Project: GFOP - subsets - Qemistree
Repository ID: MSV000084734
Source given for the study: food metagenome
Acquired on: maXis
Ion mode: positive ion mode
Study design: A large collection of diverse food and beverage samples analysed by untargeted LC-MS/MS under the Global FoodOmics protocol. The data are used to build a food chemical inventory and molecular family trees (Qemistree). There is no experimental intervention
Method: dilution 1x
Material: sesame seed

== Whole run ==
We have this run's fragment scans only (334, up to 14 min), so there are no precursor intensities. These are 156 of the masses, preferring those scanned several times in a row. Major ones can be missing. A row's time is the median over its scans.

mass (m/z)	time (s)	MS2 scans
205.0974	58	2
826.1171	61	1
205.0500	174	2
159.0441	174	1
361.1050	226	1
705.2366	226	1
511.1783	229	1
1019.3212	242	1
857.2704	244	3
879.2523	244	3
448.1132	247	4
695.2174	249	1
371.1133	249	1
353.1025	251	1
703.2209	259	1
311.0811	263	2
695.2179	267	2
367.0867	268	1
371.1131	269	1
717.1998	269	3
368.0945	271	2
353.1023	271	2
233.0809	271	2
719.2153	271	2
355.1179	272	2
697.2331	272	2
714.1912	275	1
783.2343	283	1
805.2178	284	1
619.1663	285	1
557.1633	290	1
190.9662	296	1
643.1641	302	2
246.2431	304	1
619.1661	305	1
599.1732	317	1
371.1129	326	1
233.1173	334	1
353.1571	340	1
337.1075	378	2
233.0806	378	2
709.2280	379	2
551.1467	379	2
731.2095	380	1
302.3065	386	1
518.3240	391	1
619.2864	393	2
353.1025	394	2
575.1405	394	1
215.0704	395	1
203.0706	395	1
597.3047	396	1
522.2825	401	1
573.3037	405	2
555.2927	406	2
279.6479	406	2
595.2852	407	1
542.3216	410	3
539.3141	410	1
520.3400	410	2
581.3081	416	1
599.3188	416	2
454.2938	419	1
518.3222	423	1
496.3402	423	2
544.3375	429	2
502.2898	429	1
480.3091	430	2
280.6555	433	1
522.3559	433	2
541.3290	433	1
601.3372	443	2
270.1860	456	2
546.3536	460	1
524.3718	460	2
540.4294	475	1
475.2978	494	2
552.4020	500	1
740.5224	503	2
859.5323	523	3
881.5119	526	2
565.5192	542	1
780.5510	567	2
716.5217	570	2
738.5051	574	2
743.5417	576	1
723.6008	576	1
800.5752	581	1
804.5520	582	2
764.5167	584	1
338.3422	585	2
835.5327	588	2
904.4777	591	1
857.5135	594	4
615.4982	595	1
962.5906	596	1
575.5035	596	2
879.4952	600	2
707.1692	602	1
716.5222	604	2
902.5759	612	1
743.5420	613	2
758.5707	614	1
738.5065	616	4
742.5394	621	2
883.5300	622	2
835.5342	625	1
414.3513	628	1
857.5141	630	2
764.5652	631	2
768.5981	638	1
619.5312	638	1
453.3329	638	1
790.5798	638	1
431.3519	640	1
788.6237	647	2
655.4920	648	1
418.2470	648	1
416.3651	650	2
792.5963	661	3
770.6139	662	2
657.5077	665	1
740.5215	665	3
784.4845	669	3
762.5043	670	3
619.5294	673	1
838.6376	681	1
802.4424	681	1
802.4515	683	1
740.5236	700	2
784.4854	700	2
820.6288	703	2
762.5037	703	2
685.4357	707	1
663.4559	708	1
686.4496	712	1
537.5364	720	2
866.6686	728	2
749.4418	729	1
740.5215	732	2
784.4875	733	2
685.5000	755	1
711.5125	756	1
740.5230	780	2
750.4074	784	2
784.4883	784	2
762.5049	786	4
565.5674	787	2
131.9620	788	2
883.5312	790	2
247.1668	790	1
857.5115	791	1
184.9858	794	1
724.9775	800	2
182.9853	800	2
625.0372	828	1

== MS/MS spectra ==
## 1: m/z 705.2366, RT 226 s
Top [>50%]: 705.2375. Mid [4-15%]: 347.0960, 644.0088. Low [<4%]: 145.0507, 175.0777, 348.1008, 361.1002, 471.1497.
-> [M+Na]+ of C32H42O16; a weak lead is COc1cc(C2OCC3C(c4ccc(OC5OC(COC6OC(CO)C(O)C(O)C6O)C(O)C(O)C5O)c(OC)c4)OCC23)ccc1O or something close to it.

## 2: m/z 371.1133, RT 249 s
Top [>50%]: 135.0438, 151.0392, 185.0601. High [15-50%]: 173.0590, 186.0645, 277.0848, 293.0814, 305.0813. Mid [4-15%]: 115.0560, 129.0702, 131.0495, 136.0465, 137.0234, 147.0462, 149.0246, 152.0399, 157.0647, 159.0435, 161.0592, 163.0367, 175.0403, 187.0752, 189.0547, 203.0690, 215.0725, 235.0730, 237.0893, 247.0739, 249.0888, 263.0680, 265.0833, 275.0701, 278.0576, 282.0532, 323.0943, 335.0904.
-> [M+H]+ of C20H18O7; a weak lead is Oc1c(C2OCC3C(c4ccc5c(c4)OCO5)OCC23)ccc2c1OCO2 or something close to it. Likely class: Furanoid lignans.

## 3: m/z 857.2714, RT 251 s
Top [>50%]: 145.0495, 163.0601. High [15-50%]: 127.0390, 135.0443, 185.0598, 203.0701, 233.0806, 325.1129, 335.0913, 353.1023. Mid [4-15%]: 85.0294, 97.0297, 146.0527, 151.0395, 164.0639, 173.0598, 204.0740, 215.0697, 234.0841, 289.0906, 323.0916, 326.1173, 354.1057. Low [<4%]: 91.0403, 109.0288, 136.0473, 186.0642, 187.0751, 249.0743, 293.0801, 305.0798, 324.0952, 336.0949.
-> [M+H]+ of C38H48O22; a weak lead is OCC1OC(OCC2OC(Oc3cc4c(cc3C3OCC5C(c6ccc7c(c6)OCO7)OCC35)OCO4)C(OC3OC(CO)C(O)C(O)C3O)C(O)C2O)C(O)C(O)C1O or something close to it.
Chance of each structure for C38H48O22 [M+H]+: OCC1OC(OCC2OC(Oc3cc4c(cc3C3OCC5C(c6ccc7c(c6)OCO7)OCC35)OCO4)C(OC3OC(CO)C(O)C(O)C3O)C(O)C2O)C(O)C(O)C1O 27% | OCC1OC(OCC2OC(Oc3cc4c(cc3C3OCC5C(c6ccc7c(c6)OCO7)OCC35)OCO4)C(O)C(OC3OC(CO)C(O)C(O)C3O)C2O)C(O)C(O)C1O 12% | OCC1OC(OCC2OC(OCC3OC(Oc4cc5c(cc4C4OCC6C(c7ccc8c(c7)OCO8)OCC46)OCO5)C(O)C(O)C3O)C(O)C(O)C2O)C(O)C(O)C1O 7% | other 54%

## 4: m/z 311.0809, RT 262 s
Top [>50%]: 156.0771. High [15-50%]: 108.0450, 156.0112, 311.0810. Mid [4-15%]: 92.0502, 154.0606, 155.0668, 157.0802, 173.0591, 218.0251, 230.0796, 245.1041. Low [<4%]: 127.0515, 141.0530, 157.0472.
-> [M+H]+ of C12H14N4O4S, probably Sulfadimethoxine, COc1cc(NS(=O)(=O)c2ccc(N)cc2)nc(OC)n1. Likely class: Benzene and substituted derivatives.
Chance of each structure for C12H14N4O4S [M+H]+: Sulfadimethoxine, COc1cc(NS(=O)(=O)c2ccc(N)cc2)nc(OC)n1 79% | sulphamoprine, COc1cc(OC)nc(NS(=O)(=O)c2ccc(N)cc2)n1 9% | Sulfadoxine, COc1ncnc(NS(=O)(=O)c2ccc(N)cc2)c1OC 5% | other 7%

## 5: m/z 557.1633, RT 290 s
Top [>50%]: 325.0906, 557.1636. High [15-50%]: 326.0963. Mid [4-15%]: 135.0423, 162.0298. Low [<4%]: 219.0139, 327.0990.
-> [M+Na]+ of C26H30O12; a weak lead is COc1cc(OC2OCC3C(c4ccc5c(c4)OCO5)OCC23)ccc1OC1OC(CO)C(O)C(O)C1O or something close to it.

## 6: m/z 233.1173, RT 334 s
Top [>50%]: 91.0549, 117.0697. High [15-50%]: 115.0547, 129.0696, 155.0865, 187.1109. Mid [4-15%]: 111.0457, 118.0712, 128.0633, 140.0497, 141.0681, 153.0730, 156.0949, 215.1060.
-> [M+H]+, C14H16O3, COC1=CC(=O)OC(CCc2ccccc2)C1, Dihydrokavain [level 2]. Belongs to Phenylpropanoids and polyketides / Kavalactones.

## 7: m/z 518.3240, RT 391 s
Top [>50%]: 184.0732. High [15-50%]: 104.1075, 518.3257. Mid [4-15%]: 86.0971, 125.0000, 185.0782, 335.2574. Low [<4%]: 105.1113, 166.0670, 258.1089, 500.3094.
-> LPC 18:3, C26H48NO7P, [M+H]+; lysophosphatidylcholine by its class-specific fragments. Double-bond position and branching are not determined.

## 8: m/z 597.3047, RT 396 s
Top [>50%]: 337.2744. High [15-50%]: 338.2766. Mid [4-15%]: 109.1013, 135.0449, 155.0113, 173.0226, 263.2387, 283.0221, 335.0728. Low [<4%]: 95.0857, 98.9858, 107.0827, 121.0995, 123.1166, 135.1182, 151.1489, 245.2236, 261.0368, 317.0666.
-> Tentatively the lipid LPI 18:2 (C27H49O12P, [M+H]+).

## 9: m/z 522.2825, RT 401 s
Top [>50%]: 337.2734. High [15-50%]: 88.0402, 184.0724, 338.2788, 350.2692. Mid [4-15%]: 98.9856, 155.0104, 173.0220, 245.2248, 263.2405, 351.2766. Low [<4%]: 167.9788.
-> Tentatively the lipid LPS 18:2 (C24H44NO9P, [M+H]+).

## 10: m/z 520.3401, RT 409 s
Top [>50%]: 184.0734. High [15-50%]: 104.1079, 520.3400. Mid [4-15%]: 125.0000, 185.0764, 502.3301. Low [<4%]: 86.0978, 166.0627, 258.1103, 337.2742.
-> lysophosphatidylcholine; LPC 18:2; C26H50NO7P; [M+H]+.

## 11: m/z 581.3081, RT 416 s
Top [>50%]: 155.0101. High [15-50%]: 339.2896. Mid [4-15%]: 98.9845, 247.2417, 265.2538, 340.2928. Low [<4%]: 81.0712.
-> Tentatively the lipid LPI 18:1 (C27H51O12P, [M+H-H2O]+).

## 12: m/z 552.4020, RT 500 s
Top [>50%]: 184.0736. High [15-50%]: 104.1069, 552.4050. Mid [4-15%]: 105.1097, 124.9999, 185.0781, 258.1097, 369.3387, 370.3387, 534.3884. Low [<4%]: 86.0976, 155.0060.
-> Lipid: LPC 20:0 (C28H58NO7P, [M+H]+). The spectrum gives chain length, not branching or attachment site.

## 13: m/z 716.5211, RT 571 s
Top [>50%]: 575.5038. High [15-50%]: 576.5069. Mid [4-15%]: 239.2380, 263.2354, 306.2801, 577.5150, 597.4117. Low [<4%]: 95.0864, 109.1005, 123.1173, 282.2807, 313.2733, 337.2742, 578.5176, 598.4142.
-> Level 3: PE 34:2 | C39H74NO8P | [M+H]+.

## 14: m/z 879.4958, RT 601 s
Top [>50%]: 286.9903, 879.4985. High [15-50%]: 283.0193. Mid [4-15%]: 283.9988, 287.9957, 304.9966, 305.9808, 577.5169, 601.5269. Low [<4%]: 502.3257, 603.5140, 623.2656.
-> Likely the lipid PI 36:5 (C45H77O13P, [M+Na]+). Another ion of the same compound would help confirm this.

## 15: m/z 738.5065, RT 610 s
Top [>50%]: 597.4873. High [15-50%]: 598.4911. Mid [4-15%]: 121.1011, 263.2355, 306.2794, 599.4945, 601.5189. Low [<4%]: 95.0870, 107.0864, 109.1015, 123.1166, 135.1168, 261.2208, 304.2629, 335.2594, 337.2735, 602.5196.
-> phosphatidylethanolamine; PE 36:5; C41H72NO8P; [M+H]+. Sum composition; the individual chains are not resolved.

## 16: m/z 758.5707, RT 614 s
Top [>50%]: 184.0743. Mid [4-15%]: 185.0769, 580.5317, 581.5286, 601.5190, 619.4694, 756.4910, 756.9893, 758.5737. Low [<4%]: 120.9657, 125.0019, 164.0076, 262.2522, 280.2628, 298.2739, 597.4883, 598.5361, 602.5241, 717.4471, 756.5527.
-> [M+H]+ of PC 34:2, C42H80NO8P (rule-based lipid annotation).

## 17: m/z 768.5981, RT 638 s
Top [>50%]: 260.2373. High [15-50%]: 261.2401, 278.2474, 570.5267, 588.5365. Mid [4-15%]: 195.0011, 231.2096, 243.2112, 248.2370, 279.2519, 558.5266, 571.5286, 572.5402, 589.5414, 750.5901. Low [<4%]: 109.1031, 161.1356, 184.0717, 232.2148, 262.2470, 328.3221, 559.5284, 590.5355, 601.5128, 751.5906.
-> Tentatively the lipid HexCer 38:3;O3 (C44H81NO9, [M+H]+).

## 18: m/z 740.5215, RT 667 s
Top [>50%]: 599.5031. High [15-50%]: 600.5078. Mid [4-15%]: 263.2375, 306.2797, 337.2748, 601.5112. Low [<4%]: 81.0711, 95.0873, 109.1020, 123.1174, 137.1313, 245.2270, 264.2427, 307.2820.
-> phosphatidylethanolamine; PE 36:4; C41H74NO8P; [M+H]+.

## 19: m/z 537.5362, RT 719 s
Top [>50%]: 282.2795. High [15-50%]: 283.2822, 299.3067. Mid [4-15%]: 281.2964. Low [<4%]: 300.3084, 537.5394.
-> [M+H]+ of C34H68N2O2; a weak lead is N-[2-(hexadecanoylamino)ethyl]hexadecanamide, CCCCCCCCCCCCCCCC(=O)NCCNC(=O)CCCCCCCCCCCCCCC or something close to it. Likely class: Fatty Acyls.

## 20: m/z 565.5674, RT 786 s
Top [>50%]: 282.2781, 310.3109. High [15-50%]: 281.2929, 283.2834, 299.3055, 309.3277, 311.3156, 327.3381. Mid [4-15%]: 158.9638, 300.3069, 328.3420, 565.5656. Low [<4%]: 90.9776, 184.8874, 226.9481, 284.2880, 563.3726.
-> [M+H]+ of C36H72N2O2; probably N-[2-(hexadecanoylamino)ethyl]octadecanamide, CCCCCCCCCCCCCCCCCC(=O)NCCNC(=O)CCCCCCCCCCCCCCC or a near isomer. A better scan would help confirm this.

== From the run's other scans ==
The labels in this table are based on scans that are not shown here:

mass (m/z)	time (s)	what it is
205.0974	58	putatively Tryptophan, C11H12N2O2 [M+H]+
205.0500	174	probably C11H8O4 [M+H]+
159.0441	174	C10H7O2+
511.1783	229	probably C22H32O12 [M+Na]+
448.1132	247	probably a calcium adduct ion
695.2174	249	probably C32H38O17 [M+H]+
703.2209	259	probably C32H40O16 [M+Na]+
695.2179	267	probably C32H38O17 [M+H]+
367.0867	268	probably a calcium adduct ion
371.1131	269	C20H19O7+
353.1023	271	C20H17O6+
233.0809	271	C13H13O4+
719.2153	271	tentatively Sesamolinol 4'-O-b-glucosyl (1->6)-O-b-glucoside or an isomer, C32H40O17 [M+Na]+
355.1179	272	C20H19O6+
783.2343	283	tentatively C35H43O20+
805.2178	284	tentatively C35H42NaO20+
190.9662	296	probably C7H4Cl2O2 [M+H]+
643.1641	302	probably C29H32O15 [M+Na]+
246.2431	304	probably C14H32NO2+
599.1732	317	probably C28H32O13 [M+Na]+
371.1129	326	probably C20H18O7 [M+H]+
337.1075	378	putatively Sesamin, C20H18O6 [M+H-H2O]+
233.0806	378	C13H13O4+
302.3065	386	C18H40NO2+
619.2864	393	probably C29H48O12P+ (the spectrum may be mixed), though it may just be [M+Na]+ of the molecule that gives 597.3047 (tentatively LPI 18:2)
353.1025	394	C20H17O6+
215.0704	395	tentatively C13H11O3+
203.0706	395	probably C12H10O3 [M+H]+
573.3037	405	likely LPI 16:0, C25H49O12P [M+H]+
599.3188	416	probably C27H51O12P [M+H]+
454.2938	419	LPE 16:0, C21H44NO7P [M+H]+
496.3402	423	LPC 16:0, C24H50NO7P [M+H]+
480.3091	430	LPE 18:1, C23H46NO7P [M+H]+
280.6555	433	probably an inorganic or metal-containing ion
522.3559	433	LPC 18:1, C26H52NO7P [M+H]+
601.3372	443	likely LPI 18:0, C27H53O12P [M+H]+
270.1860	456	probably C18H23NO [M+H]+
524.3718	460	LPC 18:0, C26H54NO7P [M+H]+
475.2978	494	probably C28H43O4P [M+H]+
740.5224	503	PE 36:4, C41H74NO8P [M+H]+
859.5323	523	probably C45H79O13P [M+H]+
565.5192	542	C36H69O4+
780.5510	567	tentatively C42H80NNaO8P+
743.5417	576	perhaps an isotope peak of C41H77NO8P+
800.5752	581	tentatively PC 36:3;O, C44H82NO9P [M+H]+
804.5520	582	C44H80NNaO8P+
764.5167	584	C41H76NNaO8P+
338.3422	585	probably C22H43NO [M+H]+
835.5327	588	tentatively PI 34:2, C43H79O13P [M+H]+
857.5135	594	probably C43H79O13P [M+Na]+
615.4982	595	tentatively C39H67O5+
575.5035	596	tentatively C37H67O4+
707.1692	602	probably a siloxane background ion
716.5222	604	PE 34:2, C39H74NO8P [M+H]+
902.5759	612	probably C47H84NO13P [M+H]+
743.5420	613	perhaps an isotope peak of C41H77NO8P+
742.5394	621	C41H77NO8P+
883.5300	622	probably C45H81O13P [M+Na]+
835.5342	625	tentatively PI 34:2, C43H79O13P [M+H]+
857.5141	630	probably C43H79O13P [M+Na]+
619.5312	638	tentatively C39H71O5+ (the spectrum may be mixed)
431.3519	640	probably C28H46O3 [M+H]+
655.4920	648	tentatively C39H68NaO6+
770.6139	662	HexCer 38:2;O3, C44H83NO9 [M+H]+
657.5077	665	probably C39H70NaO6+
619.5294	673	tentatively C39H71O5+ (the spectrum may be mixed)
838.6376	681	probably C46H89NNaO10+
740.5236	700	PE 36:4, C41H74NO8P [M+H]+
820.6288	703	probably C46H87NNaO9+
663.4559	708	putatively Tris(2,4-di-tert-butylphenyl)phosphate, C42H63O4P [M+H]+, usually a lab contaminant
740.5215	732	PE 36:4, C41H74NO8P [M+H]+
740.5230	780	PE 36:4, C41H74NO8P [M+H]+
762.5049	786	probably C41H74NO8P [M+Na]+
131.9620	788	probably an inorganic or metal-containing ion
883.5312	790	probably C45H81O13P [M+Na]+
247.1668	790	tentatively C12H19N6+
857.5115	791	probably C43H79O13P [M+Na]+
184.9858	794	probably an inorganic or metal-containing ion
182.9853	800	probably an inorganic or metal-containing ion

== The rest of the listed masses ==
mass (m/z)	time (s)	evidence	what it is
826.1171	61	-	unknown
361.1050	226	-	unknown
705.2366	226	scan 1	tentatively COc1cc(C2OCC3C(c4ccc(OC5OC(COC6OC(CO)C(O)C(O)C6O)C(O)C(O)C5O)c(OC)c4)OCC23)ccc1O or an isomer, C32H42O16 [M+Na]+
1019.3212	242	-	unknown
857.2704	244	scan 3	tentatively OCC1OC(OCC2OC(Oc3cc4c(cc3C3OCC5C(c6ccc7c(c6)OCO7)OCC35)OCO4)C(OC3OC(CO)C(O)C(O)C3O)C(O)C2O)C(O)C(O)C1O or an isomer, C38H48O22 [M+H]+
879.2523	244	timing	probably [M+Na]+ of the molecule that gives 857.2704 (C38H48O22)
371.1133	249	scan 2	tentatively Oc1c(C2OCC3C(c4ccc5c(c4)OCO5)OCC23)ccc2c1OCO2 or an isomer, C20H18O7 [M+H]+
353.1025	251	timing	probably [M+H-H2O]+ of the molecule that gives 371.1133 (C20H18O7)
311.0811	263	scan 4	likely Sulfadimethoxine, C12H14N4O4S [M+H]+, often an added standard
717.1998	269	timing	probably [M+Na]+ of the molecule that gives 695.2179 (C32H38O17)
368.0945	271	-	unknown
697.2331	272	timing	probably [M+H]+ of the molecule that gives 719.2153 (C32H40O17)
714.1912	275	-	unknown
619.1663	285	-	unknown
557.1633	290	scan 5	tentatively COc1cc(OC2OCC3C(c4ccc5c(c4)OCO5)OCC23)ccc1OC1OC(CO)C(O)C(O)C1O or an isomer, C26H30O12 [M+Na]+
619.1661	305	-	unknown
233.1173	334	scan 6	putatively Dihydrokavain, C14H16O3 [M+H]+
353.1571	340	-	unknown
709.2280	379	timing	probably [2M+H]+ of the molecule that gives 337.1075 (putatively Sesamin)
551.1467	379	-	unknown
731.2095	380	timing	probably [2M+Na]+ of the molecule that gives 337.1075 (putatively Sesamin)
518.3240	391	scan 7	LPC 18:3, C26H48NO7P [M+H]+
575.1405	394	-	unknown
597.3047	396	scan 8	tentatively LPI 18:2, C27H49O12P [M+H]+
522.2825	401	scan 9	tentatively LPS 18:2, C24H44NO9P [M+H]+
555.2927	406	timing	probably [M+H-H2O]+ of the molecule that gives 573.3037 (likely LPI 16:0)
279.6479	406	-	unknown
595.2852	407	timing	probably [M+Na]+ of the molecule that gives 573.3037 (likely LPI 16:0)
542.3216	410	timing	probably [M+Na]+ of the molecule that gives 520.3400 (LPC 18:2)
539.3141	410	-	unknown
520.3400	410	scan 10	LPC 18:2, C26H50NO7P [M+H]+
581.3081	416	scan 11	tentatively LPI 18:1, C27H51O12P [M+H-H2O]+
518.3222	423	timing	probably [M+Na]+ of the molecule that gives 496.3402 (LPC 16:0)
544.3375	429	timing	probably [M+Na]+ of the molecule that gives 522.3559 (LPC 18:1)
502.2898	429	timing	probably [M+Na]+ of the molecule that gives 480.3091 (LPE 18:1)
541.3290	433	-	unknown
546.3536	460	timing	probably [M+Na]+ of the molecule that gives 524.3718 (LPC 18:0)
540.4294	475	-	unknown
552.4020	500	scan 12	LPC 20:0, C28H58NO7P [M+H]+
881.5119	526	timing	probably [M+Na]+ of the molecule that gives 859.5323 (C45H79O13P)
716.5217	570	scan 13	PE 34:2, C39H74NO8P [M+H]+
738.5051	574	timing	probably [M+Na]+ of the molecule that gives 716.5217 (PE 34:2)
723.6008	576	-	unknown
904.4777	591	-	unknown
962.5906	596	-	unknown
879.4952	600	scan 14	likely PI 36:5, C45H77O13P [M+Na]+
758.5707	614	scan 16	PC 34:2, C42H80NO8P [M+H]+
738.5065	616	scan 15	PE 36:5, C41H72NO8P [M+H]+
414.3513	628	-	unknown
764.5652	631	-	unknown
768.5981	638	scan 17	tentatively HexCer 38:3;O3, C44H81NO9 [M+H]+
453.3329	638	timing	probably [M+Na]+ of the molecule that gives 431.3519 (C28H46O3)
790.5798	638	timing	probably [M+Na]+ of the molecule that gives 768.5981 (tentatively HexCer 38:3;O3)
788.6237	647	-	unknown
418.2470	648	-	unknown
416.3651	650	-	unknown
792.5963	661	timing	probably [M+Na]+ of the molecule that gives 770.6139 (HexCer 38:2;O3)
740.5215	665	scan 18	PE 36:4, C41H74NO8P [M+H]+
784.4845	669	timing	probably [M+2Na-H]+ of the molecule that gives 740.5215 (PE 36:4)
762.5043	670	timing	probably [M+Na]+ of the molecule that gives 740.5215 (PE 36:4)
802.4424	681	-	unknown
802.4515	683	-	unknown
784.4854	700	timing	probably [M+2Na-H]+ of the molecule that gives 740.5236 (PE 36:4)
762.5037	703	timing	probably [M+Na]+ of the molecule that gives 740.5236 (PE 36:4)
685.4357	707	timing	probably [M+Na]+ of the molecule that gives 663.4559 (putatively Tris(2,4-di-tert-butylphenyl)phosphate), usually a lab contaminant
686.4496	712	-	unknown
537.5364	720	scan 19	tentatively N-[2-(hexadecanoylamino)ethyl]hexadecanamide or an isomer, C34H68N2O2 [M+H]+, usually a lab contaminant
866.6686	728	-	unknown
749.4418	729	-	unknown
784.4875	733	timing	probably [M+2Na-H]+ of the molecule that gives 740.5215 (PE 36:4)
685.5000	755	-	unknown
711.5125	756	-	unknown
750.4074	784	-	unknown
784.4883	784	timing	probably [M+2Na-H]+ of the molecule that gives 740.5230 (PE 36:4)
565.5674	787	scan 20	likely N-[2-(hexadecanoylamino)ethyl]octadecanamide or an isomer, C36H72N2O2 [M+H]+, usually a lab contaminant
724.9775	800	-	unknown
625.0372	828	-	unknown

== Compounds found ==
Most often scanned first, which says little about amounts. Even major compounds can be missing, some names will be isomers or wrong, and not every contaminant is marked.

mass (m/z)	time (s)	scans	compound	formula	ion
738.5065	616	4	PE 36:5	C41H72NO8P	[M+H]+
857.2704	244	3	tentatively OCC1OC(OCC2OC(Oc3cc4c(cc3C3OCC5C(c6ccc7c(c6)OCO7)OCC35)OCO4)C(OC3OC(CO)C(O)C(O)C3O)C(O)C2O)C(O)C(O)C1O or an isomer	C38H48O22	[M+H]+
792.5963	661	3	HexCer 38:2;O3	C44H83NO9	probably [M+Na]+
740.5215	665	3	PE 36:4	C41H74NO8P	[M+H]+
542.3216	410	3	LPC 18:2	C26H50NO7P	probably [M+Na]+
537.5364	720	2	tentatively N-[2-(hexadecanoylamino)ethyl]hexadecanamide or an isomer, usually a lab contaminant	C34H68N2O2	[M+H]+
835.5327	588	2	tentatively PI 34:2	C43H79O13P	[M+H]+
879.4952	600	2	likely PI 36:5	C45H77O13P	[M+Na]+
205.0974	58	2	putatively Tryptophan	C11H12N2O2	[M+H]+
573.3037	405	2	likely LPI 16:0	C25H49O12P	[M+H]+
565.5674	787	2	likely N-[2-(hexadecanoylamino)ethyl]octadecanamide or an isomer, usually a lab contaminant	C36H72N2O2	[M+H]+
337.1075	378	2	putatively Sesamin	C20H18O6	[M+H-H2O]+
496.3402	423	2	LPC 16:0	C24H50NO7P	[M+H]+
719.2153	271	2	tentatively Sesamolinol 4'-O-b-glucosyl (1->6)-O-b-glucoside or an isomer	C32H40O17	[M+Na]+
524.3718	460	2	LPC 18:0	C26H54NO7P	[M+H]+
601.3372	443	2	likely LPI 18:0	C27H53O12P	[M+H]+
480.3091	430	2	LPE 18:1	C23H46NO7P	[M+H]+
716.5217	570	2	PE 34:2	C39H74NO8P	[M+H]+
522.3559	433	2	LPC 18:1	C26H52NO7P	[M+H]+
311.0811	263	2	likely Sulfadimethoxine, often an added standard	C12H14N4O4S	[M+H]+
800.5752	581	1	tentatively PC 36:3;O	C44H82NO9P	[M+H]+
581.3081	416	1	tentatively LPI 18:1	C27H51O12P	[M+H-H2O]+
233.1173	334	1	putatively Dihydrokavain	C14H16O3	[M+H]+
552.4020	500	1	LPC 20:0	C28H58NO7P	[M+H]+
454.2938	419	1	LPE 16:0	C21H44NO7P	[M+H]+
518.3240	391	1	LPC 18:3	C26H48NO7P	[M+H]+
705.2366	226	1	tentatively COc1cc(C2OCC3C(c4ccc(OC5OC(COC6OC(CO)C(O)C(O)C6O)C(O)C(O)C5O)c(OC)c4)OCC23)ccc1O or an isomer	C32H42O16	[M+Na]+
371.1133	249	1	tentatively Oc1c(C2OCC3C(c4ccc5c(c4)OCO5)OCC23)ccc2c1OCO2 or an isomer	C20H18O7	[M+H]+
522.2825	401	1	tentatively LPS 18:2	C24H44NO9P	[M+H]+
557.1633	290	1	tentatively COc1cc(OC2OCC3C(c4ccc5c(c4)OCO5)OCC23)ccc1OC1OC(CO)C(O)C(O)C1O or an isomer	C26H30O12	[M+Na]+
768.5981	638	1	tentatively HexCer 38:3;O3	C44H81NO9	[M+H]+
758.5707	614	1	PC 34:2	C42H80NO8P	[M+H]+
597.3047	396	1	tentatively LPI 18:2	C27H49O12P	[M+H]+
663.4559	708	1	putatively Tris(2,4-di-tert-butylphenyl)phosphate, usually a lab contaminant	C42H63O4P	[M+H]+